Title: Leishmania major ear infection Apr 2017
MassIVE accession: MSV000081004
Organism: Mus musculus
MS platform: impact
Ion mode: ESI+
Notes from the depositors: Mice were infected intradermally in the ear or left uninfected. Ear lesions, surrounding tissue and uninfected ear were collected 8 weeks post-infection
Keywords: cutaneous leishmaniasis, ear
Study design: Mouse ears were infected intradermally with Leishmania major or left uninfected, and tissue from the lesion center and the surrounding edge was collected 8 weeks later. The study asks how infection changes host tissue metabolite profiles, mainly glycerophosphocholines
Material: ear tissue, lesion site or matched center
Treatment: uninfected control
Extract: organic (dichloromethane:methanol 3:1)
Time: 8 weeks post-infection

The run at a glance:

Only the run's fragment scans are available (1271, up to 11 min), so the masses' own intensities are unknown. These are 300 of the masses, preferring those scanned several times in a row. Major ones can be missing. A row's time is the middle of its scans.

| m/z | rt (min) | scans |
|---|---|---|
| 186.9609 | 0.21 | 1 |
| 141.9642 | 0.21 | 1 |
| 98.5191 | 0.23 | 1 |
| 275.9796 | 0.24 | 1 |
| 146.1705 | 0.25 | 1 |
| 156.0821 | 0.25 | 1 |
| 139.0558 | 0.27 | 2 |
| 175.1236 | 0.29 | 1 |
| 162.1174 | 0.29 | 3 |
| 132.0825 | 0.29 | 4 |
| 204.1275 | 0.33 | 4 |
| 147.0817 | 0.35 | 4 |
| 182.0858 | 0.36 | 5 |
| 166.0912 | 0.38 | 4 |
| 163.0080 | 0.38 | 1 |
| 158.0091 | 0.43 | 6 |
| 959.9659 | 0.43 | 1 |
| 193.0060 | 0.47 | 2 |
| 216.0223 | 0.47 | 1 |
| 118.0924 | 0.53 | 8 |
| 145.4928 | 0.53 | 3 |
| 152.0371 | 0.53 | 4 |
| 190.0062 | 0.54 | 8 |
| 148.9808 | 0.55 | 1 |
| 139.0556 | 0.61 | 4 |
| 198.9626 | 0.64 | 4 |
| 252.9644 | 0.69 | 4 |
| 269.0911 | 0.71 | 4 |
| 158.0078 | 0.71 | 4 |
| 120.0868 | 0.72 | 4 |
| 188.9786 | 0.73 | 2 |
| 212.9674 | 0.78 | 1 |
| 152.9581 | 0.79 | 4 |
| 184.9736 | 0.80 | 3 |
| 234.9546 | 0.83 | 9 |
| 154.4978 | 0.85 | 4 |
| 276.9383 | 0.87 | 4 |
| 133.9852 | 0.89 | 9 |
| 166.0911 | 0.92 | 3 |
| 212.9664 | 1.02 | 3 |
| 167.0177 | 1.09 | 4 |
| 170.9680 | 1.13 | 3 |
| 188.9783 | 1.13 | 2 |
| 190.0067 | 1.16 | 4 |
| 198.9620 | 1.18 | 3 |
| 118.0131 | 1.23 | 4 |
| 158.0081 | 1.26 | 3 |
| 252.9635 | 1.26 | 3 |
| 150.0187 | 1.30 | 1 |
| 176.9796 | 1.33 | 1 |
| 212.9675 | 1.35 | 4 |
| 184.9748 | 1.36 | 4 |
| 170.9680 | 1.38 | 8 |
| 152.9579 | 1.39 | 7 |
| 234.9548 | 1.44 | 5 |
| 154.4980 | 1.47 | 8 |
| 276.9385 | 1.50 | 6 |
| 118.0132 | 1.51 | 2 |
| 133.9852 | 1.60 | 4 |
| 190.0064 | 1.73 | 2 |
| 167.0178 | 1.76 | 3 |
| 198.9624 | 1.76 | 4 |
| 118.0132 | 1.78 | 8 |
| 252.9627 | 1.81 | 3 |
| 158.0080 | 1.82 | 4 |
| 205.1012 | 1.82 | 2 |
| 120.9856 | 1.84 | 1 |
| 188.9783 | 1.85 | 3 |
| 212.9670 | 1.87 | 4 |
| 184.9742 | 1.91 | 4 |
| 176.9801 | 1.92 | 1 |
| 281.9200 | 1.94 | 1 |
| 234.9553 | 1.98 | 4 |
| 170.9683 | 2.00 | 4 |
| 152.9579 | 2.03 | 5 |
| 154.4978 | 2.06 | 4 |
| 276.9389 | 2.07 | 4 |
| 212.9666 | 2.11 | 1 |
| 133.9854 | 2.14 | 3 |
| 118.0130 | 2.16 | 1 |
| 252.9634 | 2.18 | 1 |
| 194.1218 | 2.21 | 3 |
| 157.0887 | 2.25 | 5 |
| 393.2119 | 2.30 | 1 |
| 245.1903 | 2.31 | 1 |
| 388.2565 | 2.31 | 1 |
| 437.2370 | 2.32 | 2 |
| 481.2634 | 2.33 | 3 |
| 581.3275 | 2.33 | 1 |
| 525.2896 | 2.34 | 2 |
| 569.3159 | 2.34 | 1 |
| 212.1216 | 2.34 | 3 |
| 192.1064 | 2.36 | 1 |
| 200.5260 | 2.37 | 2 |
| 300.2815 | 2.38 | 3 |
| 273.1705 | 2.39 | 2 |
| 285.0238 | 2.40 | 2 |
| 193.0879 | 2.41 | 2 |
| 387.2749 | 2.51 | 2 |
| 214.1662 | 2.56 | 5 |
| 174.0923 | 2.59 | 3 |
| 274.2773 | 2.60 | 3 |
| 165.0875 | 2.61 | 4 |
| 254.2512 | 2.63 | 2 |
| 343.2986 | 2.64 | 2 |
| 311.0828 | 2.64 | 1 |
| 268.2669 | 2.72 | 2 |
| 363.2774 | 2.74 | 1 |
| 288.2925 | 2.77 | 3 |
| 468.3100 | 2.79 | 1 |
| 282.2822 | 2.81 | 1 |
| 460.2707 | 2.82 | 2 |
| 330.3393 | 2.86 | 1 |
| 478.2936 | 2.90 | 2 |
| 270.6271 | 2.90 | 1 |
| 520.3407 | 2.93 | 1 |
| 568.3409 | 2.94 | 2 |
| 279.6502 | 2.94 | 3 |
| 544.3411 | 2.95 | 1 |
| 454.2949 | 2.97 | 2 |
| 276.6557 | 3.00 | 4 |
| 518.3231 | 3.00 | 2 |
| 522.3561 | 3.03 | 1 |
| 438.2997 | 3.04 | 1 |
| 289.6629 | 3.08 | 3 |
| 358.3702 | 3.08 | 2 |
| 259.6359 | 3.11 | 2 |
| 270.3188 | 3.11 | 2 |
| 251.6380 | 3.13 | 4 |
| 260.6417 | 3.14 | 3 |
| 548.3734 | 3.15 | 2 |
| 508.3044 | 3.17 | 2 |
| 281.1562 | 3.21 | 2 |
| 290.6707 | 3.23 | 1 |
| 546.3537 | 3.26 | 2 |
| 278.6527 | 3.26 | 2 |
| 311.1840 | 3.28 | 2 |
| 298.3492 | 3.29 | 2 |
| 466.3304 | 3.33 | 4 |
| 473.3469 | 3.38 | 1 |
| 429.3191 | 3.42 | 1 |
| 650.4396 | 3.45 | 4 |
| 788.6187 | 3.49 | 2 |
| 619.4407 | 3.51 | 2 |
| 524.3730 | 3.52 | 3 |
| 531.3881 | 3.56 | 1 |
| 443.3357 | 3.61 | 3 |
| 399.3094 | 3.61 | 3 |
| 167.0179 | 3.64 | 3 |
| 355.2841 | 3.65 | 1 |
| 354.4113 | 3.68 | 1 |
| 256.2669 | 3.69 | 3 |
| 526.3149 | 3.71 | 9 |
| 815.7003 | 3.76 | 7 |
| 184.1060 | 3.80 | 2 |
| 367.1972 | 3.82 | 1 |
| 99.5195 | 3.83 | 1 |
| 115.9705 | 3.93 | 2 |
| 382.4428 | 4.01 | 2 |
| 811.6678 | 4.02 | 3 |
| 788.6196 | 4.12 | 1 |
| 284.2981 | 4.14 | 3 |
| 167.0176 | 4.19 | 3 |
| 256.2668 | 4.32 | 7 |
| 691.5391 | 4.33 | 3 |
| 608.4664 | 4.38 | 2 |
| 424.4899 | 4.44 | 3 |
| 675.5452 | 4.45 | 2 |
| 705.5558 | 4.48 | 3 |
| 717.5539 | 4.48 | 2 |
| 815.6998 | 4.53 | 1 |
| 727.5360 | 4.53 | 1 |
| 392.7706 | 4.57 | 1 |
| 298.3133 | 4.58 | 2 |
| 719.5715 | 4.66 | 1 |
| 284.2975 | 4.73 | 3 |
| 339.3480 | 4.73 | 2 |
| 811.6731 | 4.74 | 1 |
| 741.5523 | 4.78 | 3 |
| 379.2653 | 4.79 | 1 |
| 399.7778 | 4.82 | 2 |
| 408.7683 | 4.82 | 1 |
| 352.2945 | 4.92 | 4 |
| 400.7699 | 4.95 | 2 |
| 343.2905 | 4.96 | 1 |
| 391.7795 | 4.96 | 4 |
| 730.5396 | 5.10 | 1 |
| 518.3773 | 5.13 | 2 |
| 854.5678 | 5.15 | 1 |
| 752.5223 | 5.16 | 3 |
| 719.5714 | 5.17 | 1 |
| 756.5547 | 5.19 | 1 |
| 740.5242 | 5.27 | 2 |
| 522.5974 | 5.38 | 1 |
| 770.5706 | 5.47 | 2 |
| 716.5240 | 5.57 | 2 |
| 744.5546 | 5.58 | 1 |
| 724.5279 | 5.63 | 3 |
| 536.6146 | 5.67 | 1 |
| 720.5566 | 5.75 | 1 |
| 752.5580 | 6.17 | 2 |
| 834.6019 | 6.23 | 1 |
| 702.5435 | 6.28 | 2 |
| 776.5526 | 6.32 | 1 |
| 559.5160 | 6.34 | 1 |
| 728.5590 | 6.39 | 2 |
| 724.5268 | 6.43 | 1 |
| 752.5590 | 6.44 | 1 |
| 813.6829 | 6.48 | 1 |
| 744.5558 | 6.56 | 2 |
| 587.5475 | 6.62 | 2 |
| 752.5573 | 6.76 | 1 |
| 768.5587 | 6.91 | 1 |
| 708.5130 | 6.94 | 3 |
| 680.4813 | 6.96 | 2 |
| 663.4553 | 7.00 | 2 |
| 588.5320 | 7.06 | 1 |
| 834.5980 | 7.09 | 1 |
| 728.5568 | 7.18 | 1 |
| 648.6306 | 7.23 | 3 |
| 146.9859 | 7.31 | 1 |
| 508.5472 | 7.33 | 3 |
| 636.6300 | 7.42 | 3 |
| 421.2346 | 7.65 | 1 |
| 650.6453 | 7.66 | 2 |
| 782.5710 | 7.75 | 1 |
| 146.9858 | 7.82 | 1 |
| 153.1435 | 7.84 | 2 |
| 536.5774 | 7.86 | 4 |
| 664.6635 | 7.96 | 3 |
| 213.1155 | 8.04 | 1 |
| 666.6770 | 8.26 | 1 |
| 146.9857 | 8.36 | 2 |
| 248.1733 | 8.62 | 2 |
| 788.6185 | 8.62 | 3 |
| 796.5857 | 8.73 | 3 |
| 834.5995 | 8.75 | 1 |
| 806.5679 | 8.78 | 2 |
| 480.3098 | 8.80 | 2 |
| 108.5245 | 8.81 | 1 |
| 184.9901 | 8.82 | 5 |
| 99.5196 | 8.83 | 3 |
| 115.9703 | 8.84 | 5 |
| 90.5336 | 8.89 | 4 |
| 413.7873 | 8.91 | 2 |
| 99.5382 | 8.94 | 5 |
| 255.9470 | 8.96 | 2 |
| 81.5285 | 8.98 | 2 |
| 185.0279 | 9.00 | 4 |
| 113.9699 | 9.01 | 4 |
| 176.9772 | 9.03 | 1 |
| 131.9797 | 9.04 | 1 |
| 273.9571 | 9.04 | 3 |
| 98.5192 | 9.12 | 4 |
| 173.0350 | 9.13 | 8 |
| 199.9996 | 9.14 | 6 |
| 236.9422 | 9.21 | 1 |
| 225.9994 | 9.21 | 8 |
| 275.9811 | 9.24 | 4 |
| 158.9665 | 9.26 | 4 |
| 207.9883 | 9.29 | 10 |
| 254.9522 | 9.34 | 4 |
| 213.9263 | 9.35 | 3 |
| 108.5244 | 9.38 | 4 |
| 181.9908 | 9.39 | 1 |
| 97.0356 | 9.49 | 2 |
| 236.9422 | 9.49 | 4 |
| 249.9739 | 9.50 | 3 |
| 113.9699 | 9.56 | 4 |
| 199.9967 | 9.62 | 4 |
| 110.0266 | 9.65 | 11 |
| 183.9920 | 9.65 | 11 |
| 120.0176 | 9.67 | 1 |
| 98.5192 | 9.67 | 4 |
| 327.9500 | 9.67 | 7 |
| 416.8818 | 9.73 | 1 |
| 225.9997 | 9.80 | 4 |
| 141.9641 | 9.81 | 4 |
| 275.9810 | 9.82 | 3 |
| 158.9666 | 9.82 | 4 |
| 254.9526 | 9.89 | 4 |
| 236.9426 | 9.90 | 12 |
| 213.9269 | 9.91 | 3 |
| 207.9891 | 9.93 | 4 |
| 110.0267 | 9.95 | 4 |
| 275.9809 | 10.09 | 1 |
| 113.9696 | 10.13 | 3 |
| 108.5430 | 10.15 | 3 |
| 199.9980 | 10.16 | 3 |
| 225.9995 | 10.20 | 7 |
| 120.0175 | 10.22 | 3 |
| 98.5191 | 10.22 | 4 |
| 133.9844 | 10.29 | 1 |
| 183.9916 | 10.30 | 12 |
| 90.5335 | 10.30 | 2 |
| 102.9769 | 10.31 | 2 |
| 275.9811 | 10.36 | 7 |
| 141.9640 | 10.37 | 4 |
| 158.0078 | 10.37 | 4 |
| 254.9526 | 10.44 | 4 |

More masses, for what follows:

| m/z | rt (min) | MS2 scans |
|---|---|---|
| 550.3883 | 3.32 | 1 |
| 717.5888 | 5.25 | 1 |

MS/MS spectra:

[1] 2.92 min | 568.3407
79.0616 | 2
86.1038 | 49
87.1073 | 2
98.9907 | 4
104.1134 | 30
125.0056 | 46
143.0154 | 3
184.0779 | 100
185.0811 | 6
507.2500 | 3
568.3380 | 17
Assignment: LPC 22:6, C30H50NO7P, [M+H]+ (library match). Class: lysophosphatidylcholine.
Peak assignments:
  184.0779 = C12H10NO+
  568.3380 = precursor

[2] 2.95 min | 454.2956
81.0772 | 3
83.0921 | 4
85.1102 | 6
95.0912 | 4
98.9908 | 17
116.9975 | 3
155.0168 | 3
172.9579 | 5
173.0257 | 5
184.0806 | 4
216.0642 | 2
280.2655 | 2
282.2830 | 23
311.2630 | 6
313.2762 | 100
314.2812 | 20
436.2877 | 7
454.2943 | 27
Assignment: Tentative: LPE 16:0 (C21H44NO7P, [M+H]+). (lysophosphatidylethanolamine).
Peak assignments:
  216.0642 = C5H15NO6P+
  282.2830 = C18H36NO+
  313.2762 = C19H37O3+
  436.2877 = C21H43NO6P+ (loss of H2O)
  454.2943 = precursor

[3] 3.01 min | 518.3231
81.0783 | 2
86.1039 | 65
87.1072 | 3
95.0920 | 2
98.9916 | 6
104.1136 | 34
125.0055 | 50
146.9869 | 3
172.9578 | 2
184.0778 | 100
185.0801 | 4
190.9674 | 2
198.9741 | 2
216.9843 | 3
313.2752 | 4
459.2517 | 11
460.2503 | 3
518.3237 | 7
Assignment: Tentatively the lipid LPC 18:3 (C26H48NO7P, [M+H]+). Much of the strong signal is not assigned to this ion.

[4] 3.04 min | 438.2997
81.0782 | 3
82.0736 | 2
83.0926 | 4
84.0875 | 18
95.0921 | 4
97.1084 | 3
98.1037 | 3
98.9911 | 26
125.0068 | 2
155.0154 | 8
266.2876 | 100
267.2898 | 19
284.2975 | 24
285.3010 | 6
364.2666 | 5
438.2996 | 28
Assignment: Tentatively the lipid LPE O-16:1 (C21H44NO6P, [M+H]+). A better scan would help confirm this.
Peak assignments:
  266.2876 = C18H36N+
  284.2975 = C18H38NO+
  438.2996 = precursor

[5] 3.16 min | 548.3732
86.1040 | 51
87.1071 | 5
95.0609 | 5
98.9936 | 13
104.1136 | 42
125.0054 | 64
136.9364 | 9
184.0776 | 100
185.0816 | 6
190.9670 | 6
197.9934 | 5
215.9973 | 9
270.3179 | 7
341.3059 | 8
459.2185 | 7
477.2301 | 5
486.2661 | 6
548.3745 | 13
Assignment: Tentatively the lipid LPC 20:2 (C28H54NO7P, [M+H]+). Much of the strong signal is not assigned to this ion.

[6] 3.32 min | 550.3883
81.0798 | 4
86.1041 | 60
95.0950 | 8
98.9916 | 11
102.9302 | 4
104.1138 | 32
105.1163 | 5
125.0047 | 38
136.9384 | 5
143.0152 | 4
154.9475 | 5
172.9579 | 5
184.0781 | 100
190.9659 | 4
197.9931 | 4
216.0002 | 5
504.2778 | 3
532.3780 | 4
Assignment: Tentatively the lipid LPC 20:1 (C28H56NO7P, [M+H]+). Much of the strong signal is not assigned to this ion.

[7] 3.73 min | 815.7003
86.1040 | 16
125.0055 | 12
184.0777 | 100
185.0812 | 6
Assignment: C47H96N2O6P+; most likely C47H95N2O6P as [M+H]+. No structure assigned. Likely class: Sphingolipids.
Peak assignments:
  184.0777 = C12H10NO+

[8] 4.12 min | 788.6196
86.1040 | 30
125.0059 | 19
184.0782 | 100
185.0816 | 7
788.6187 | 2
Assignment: Likely the lipid PC 36:1 (C44H86NO8P, [M+H]+). A better scan would help confirm this.
Peak assignments:
  184.0782 = C12H10NO+
  788.6187 = precursor

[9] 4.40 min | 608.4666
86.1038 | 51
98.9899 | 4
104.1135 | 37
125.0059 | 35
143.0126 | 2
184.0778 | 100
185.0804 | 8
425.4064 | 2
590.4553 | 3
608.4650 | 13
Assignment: Likely the lipid PC O-24:0 (C32H66NO7P, [M+H]+). Much of the strong signal is not assigned to this ion.

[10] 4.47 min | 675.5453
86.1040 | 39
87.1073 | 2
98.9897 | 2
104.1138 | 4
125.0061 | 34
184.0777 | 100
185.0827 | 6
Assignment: Likely the lipid SM 32:1;O2 (C37H75N2O6P, [M+H]+).
Peak assignments:
  184.0777 = C12H10NO+

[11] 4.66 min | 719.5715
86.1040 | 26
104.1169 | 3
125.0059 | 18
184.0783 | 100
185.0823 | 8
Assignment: Likely the lipid SM 34:1;O3 (C39H79N2O7P, [M+H]+).
Peak assignments:
  184.0783 = C12H10NO+

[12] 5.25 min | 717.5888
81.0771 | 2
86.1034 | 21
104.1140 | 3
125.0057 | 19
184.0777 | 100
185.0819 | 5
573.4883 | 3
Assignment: Likely the lipid SM 35:1;O2 (C40H81N2O6P, [M+H]+).
Peak assignments:
  184.0777 = C12H10NO+

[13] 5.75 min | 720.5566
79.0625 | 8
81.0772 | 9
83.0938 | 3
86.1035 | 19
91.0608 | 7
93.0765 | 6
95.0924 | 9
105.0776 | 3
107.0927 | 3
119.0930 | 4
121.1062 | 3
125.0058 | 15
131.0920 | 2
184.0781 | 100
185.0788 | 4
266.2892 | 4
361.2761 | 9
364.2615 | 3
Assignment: Likely the lipid PC 31:0 (C39H78NO8P, [M+H]+).
Peak assignments:
  184.0781 = C12H10NO+
  361.2761 = C23H37O3+

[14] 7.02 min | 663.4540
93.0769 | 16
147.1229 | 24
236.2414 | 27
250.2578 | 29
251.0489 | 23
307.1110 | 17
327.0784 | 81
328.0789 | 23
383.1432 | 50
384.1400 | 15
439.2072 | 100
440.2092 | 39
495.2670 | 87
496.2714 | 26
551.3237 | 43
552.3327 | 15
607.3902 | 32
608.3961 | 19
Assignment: Likely Tris(2,4-di-tert-butylphenyl)phosphate, CC(C)(C)c1ccc(OP(=O)(Oc2ccc(C(C)(C)C)cc2C(C)(C)C)Oc2ccc(C(C)(C)C)cc2C(C)(C)C)c(C(C)(C)C)c1 (C42H63O4P, [M+H]+). Likely class: Organic phosphoric acids and derivatives.
Peak assignments:
  327.0784 = C18H16O4P+
  383.1432 = C22H24O4P+
  439.2072 = C26H32O4P+
  495.2670 = C30H40O4P+
  607.3902 = C38H56O4P+ (loss of C4H8)
Chance of each structure for C42H63O4P [M+H]+:
  Tris(2,4-di-tert-butylphenyl)phosphate, CC(C)(C)c1ccc(OP(=O)(Oc2ccc(C(C)(C)C)cc2C(C)(C)C)Oc2ccc(C(C)(C)C)cc2C(C)(C)C)c(C(C)(C)C)c1: 79%
  something else: 21%

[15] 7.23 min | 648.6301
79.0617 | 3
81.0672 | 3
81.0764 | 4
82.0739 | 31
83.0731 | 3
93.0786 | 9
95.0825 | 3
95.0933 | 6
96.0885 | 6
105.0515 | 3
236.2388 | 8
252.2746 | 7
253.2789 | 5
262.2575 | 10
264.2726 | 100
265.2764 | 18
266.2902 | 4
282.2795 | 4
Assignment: Level 3: Cer 18:1;O2/24:1 | C42H81NO3 | [M+H]+.
Peak assignments:
  236.2388 = C16H30N+
  282.2795 = C18H36NO+

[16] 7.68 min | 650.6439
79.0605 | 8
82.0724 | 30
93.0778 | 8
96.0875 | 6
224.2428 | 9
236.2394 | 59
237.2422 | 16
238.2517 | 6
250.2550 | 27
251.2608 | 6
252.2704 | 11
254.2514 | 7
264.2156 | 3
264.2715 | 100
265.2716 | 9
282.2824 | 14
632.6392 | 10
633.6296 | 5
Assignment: [M+H]+ of Cer 42:1;O2, C42H83NO3 (rule-based lipid annotation).
Peak assignments:
  236.2394 = C16H30N+
  250.2550 = C17H32N+
  252.2704 = C17H34N+
  264.2715 = C18H34N+
  282.2824 = C18H36NO+
  632.6392 = C42H82NO2+ (loss of H2O)

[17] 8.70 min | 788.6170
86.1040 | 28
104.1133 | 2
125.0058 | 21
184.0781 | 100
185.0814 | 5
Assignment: C44H87NO8P+; most likely C44H86NO8P as [M+H]+. No structure assigned. Likely class: Glycerophospholipids. A better scan would help confirm this.
Peak assignments:
  184.0781 = C12H10NO+

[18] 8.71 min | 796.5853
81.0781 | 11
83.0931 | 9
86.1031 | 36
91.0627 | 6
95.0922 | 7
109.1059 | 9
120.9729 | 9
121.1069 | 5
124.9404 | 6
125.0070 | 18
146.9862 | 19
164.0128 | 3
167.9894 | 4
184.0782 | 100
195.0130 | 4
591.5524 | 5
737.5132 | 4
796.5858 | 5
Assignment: C45H83NO8P+; most likely C45H82NO8P as [M+H]+. No structure assigned. Likely class: Glycerophospholipids.
Peak assignments:
  146.9862 = C4H4O4P+
  184.0782 = C12H10NO+
  796.5858 = precursor

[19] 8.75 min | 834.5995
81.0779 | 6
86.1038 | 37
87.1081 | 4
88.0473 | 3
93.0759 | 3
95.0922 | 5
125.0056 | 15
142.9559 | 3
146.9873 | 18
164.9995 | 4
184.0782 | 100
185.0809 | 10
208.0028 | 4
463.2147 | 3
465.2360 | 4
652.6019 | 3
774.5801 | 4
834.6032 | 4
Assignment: Likely the lipid PC 40:6 (C48H84NO8P, [M+H]+).
Peak assignments:
  184.0782 = C12H10NO+
  834.6032 = precursor

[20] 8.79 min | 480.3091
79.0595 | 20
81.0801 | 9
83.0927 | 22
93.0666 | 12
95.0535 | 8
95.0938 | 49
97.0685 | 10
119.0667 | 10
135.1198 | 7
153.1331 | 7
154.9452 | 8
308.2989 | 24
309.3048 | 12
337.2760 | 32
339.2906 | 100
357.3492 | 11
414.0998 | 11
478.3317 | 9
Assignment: Level 3: LPE 18:1 | C23H46NO7P | [M+H]+.
Peak assignments:
  308.2989 = C20H38NO+
  337.2760 = C21H37O3+
  339.2906 = C21H39O3+

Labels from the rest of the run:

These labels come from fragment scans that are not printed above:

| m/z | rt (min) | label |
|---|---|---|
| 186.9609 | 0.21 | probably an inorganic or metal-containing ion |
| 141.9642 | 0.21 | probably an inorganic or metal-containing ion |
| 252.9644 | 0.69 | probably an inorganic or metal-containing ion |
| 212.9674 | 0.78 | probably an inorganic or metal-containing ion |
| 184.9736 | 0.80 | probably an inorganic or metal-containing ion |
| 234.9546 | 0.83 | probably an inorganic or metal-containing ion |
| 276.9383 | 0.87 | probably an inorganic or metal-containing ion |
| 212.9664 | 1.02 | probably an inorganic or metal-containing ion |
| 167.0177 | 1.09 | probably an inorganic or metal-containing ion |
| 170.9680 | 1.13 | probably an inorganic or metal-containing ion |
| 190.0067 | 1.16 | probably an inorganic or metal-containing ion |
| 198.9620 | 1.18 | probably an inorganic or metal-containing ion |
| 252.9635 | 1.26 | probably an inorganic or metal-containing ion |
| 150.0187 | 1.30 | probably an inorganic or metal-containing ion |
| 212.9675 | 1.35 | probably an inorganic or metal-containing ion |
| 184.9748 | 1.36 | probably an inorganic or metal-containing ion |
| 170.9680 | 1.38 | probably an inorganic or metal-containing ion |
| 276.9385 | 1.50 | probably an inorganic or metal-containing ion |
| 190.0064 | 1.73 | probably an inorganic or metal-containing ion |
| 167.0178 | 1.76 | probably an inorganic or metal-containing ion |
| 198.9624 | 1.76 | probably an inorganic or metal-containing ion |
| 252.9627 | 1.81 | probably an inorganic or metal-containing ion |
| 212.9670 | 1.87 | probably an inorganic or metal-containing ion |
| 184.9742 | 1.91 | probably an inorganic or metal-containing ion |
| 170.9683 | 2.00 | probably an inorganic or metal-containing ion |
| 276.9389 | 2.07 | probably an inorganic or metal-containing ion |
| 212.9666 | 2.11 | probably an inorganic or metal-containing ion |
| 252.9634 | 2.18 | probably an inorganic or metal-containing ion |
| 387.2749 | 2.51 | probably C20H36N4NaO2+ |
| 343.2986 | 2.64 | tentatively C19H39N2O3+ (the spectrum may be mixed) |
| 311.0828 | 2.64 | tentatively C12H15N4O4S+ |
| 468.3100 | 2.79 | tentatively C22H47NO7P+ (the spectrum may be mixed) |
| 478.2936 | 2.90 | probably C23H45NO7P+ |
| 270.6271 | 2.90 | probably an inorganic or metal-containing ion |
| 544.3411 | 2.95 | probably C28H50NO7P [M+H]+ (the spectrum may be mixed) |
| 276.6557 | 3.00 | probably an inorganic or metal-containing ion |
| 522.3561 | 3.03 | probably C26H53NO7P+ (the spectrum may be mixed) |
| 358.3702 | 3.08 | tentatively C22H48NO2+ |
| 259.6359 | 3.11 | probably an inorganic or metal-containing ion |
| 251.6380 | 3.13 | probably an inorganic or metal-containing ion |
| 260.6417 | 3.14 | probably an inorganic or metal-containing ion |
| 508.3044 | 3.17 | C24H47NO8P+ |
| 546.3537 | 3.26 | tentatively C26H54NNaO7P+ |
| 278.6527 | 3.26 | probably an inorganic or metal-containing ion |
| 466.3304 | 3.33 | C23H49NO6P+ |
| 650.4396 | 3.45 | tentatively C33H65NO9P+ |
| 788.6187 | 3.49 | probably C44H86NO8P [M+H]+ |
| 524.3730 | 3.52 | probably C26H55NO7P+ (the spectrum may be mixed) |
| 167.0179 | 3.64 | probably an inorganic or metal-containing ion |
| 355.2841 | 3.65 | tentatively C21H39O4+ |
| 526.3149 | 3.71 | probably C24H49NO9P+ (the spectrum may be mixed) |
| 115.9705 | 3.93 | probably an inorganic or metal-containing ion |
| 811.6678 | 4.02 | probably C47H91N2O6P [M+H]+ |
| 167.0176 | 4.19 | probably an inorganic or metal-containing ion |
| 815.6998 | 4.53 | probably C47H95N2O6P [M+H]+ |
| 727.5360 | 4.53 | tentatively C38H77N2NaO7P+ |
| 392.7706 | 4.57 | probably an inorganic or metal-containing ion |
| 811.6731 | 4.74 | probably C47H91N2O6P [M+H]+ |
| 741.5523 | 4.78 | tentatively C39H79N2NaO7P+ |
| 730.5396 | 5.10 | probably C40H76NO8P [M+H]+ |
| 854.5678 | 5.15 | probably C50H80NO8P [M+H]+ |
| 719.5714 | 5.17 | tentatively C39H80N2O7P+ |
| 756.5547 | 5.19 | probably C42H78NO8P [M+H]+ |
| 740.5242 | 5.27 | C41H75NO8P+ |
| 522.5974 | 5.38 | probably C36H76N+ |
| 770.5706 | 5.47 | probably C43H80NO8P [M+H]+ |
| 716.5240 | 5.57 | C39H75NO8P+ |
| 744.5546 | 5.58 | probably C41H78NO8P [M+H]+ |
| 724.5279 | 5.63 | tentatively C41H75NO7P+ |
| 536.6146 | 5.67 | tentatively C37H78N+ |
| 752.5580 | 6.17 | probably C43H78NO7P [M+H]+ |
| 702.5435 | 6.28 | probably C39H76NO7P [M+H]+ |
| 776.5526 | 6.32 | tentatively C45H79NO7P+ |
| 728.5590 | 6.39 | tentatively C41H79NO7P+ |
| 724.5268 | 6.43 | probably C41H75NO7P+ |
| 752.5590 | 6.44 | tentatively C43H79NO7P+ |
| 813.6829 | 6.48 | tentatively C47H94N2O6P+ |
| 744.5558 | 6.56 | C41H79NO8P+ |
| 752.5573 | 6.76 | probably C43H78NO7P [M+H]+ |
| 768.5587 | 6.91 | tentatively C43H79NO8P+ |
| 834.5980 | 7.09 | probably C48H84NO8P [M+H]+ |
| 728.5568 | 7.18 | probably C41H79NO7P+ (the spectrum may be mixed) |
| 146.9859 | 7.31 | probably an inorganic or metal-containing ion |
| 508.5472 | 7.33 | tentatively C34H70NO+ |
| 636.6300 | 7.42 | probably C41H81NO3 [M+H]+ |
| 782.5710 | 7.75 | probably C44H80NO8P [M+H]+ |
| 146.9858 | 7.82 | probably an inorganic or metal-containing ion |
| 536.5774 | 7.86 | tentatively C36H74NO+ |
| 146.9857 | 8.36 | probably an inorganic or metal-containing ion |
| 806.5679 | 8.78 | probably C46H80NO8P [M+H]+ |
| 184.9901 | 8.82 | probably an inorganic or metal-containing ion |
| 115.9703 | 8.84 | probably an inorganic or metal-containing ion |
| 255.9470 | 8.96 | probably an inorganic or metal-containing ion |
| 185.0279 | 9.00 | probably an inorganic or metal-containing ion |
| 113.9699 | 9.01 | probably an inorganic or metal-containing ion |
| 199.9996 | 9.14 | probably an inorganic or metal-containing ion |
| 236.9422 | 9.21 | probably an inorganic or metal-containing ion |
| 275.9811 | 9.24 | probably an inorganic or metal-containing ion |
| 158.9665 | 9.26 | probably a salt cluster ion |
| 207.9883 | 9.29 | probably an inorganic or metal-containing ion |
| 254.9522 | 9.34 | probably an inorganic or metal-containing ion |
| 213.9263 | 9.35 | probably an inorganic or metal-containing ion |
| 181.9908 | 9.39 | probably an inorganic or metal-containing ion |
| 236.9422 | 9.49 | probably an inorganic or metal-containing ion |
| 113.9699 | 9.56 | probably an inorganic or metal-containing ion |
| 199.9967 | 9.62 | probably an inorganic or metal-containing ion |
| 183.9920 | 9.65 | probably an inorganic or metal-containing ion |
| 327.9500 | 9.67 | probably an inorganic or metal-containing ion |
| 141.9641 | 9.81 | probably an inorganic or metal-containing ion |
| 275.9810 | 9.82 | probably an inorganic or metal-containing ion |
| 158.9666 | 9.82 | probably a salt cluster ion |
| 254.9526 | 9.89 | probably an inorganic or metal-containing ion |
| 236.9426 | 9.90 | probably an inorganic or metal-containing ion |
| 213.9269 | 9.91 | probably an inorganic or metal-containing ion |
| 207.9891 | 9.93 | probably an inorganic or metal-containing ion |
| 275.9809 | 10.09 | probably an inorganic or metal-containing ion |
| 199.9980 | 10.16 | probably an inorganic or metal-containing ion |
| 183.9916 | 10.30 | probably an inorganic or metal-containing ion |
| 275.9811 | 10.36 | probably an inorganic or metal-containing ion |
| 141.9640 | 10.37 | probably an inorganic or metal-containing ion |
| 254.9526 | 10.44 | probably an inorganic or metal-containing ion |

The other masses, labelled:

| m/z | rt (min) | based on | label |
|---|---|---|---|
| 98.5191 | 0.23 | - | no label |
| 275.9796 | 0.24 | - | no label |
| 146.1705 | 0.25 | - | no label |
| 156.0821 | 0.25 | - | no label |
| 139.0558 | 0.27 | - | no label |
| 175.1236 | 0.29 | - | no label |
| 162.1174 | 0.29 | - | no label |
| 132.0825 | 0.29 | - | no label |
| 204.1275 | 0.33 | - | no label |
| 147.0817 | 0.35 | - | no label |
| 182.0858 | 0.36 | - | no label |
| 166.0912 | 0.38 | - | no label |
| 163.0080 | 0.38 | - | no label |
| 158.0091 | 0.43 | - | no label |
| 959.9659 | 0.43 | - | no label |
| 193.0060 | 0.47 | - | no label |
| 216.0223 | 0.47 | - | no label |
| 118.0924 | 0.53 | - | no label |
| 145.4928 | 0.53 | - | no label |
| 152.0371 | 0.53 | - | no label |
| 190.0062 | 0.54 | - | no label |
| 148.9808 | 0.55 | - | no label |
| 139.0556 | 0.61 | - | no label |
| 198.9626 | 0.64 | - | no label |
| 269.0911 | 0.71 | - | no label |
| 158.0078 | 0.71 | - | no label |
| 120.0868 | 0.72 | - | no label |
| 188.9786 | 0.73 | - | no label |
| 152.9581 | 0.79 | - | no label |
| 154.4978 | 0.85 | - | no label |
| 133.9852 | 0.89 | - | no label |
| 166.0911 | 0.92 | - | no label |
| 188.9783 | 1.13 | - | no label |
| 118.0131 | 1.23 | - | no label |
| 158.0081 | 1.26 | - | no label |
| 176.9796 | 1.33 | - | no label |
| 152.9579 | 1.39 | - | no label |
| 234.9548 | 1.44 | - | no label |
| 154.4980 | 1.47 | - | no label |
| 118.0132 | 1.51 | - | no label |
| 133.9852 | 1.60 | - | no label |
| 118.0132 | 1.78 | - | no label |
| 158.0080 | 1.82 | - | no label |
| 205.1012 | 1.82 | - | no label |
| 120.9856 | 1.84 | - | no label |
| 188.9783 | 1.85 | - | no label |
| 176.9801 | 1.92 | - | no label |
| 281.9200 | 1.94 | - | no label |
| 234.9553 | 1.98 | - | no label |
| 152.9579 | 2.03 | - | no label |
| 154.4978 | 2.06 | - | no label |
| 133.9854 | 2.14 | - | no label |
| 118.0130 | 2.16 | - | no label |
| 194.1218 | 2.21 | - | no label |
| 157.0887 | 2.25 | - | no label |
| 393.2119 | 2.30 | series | likely an ethoxylated polymer, one of a series with steps of C2H4O |
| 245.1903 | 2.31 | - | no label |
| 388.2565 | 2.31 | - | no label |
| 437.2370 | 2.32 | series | likely an ethoxylated polymer, one of a series with steps of C2H4O |
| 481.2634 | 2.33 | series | likely an ethoxylated polymer, one of a series with steps of C2H4O |
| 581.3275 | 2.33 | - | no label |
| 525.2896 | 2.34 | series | likely an ethoxylated polymer, one of a series with steps of C2H4O |
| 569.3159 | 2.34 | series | likely an ethoxylated polymer, one of a series with steps of C2H4O |
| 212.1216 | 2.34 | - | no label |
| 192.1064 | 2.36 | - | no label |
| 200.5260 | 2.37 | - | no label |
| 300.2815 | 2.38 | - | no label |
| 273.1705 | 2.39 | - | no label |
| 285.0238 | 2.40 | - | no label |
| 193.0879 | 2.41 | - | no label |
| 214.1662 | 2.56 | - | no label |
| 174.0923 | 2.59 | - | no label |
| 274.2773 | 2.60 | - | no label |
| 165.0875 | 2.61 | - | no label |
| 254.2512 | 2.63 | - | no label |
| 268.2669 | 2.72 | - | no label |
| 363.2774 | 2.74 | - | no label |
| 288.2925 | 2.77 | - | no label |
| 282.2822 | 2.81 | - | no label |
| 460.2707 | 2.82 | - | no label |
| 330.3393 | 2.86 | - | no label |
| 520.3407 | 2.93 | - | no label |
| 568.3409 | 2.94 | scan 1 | putatively LPC 22:6, C30H50NO7P [M+H]+ |
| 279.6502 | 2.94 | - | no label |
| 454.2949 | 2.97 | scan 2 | tentatively LPE 16:0 or an isomer, C21H44NO7P [M+H]+ |
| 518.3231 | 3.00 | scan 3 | tentatively LPC 18:3, C26H48NO7P [M+H]+ (the spectrum may be mixed) |
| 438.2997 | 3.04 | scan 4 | tentatively LPE O-16:1, C21H44NO6P [M+H]+ |
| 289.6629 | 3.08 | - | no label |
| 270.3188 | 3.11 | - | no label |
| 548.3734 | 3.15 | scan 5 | tentatively LPC 20:2, C28H54NO7P [M+H]+ (the spectrum may be mixed) |
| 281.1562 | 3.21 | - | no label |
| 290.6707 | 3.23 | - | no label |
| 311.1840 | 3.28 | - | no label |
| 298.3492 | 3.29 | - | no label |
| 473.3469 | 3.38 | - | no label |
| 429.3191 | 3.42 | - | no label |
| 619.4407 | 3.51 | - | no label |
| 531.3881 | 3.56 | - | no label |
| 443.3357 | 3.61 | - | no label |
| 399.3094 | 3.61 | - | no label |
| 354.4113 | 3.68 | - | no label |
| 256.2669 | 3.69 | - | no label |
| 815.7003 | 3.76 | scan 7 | probably C47H95N2O6P [M+H]+ |
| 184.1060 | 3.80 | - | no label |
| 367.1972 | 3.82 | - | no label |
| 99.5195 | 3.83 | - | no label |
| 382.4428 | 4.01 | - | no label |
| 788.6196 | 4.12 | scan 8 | likely PC 36:1, C44H86NO8P [M+H]+ |
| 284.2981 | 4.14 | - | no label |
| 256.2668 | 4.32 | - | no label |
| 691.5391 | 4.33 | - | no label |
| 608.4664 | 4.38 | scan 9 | likely PC O-24:0, C32H66NO7P [M+H]+ (the spectrum may be mixed) |
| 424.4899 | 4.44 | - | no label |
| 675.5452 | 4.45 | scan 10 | likely SM 32:1;O2, C37H75N2O6P [M+H]+ |
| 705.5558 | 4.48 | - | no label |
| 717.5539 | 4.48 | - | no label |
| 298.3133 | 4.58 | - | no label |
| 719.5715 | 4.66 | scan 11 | likely SM 34:1;O3, C39H79N2O7P [M+H]+ |
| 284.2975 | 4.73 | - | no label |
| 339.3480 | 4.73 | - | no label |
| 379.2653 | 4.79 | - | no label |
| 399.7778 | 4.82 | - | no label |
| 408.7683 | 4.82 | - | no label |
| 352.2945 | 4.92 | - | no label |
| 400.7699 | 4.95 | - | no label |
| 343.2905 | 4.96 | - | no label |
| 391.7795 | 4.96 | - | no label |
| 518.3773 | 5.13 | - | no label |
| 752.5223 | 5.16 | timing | probably [M+Na]+ of the molecule that gives 730.5396 (C40H76NO8P) |
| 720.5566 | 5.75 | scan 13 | likely PC 31:0, C39H78NO8P [M+H]+ |
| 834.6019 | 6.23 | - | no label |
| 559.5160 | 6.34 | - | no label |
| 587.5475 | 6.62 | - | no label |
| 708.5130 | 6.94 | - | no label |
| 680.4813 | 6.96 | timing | probably [M+NH4]+ of the molecule that gives 663.4553 (likely Tris(2,4-di-tert-butylphenyl)phosphate), usually a lab contaminant |
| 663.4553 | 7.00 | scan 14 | likely Tris(2,4-di-tert-butylphenyl)phosphate, C42H63O4P [M+H]+, usually a lab contaminant |
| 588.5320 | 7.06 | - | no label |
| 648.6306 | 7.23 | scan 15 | Cer 18:1;O2/24:1, C42H81NO3 [M+H]+ |
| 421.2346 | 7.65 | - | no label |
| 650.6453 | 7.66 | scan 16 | Cer 42:1;O2, C42H83NO3 [M+H]+ |
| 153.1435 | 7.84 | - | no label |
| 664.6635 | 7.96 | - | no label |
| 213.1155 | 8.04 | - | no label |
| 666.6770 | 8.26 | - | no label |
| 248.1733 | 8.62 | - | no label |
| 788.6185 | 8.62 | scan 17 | probably C44H86NO8P [M+H]+ |
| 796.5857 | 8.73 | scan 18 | probably C45H82NO8P [M+H]+ |
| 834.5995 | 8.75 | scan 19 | likely PC 40:6, C48H84NO8P [M+H]+ |
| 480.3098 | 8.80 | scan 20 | LPE 18:1, C23H46NO7P [M+H]+ |
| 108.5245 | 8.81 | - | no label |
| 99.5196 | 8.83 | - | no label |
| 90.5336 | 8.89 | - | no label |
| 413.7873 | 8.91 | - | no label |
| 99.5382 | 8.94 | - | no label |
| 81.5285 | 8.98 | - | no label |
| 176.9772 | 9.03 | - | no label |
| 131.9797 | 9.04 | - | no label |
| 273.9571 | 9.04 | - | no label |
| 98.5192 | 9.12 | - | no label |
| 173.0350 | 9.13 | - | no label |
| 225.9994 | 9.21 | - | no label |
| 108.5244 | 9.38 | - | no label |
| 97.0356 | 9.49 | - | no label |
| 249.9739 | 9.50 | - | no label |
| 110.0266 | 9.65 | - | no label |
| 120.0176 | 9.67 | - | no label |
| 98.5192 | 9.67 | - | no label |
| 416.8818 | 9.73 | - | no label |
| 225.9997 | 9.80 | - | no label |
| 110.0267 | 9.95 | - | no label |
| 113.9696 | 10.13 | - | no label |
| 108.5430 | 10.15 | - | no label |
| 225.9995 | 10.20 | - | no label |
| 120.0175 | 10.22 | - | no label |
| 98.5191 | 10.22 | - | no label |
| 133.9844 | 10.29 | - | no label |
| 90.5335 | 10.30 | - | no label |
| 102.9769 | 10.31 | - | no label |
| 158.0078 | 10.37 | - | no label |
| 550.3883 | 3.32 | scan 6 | tentatively LPC 20:1, C28H56NO7P [M+H]+ (the spectrum may be mixed) |
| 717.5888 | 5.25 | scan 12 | likely SM 35:1;O2, C40H81N2O6P [M+H]+ |

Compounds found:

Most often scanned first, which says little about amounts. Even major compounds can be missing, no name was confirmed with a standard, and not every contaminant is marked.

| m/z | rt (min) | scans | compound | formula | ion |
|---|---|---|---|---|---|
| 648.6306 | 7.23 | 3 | Cer 18:1;O2/24:1 | C42H81NO3 | [M+H]+ |
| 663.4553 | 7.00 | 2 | likely Tris(2,4-di-tert-butylphenyl)phosphate, usually a lab contaminant | C42H63O4P | [M+H]+ |
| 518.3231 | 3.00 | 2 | tentatively LPC 18:3 (the spectrum may be mixed) | C26H48NO7P | [M+H]+ |
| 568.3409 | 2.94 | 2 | putatively LPC 22:6 | C30H50NO7P | [M+H]+ |
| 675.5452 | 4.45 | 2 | likely SM 32:1;O2 | C37H75N2O6P | [M+H]+ |
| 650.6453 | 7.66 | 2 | Cer 42:1;O2 | C42H83NO3 | [M+H]+ |
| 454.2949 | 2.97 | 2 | tentatively LPE 16:0 or an isomer | C21H44NO7P | [M+H]+ |
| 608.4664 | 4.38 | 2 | likely PC O-24:0 (the spectrum may be mixed) | C32H66NO7P | [M+H]+ |
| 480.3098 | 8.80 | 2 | LPE 18:1 | C23H46NO7P | [M+H]+ |
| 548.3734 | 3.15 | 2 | tentatively LPC 20:2 (the spectrum may be mixed) | C28H54NO7P | [M+H]+ |
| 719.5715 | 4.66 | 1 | likely SM 34:1;O3 | C39H79N2O7P | [M+H]+ |
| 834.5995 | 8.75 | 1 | likely PC 40:6 | C48H84NO8P | [M+H]+ |
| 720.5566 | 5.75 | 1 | likely PC 31:0 | C39H78NO8P | [M+H]+ |
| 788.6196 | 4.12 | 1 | likely PC 36:1 | C44H86NO8P | [M+H]+ |
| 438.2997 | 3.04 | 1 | tentatively LPE O-16:1 | C21H44NO6P | [M+H]+ |
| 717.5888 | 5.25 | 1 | likely SM 35:1;O2 | C40H81N2O6P | [M+H]+ |
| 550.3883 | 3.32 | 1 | tentatively LPC 20:1 (the spectrum may be mixed) | C28H56NO7P | [M+H]+ |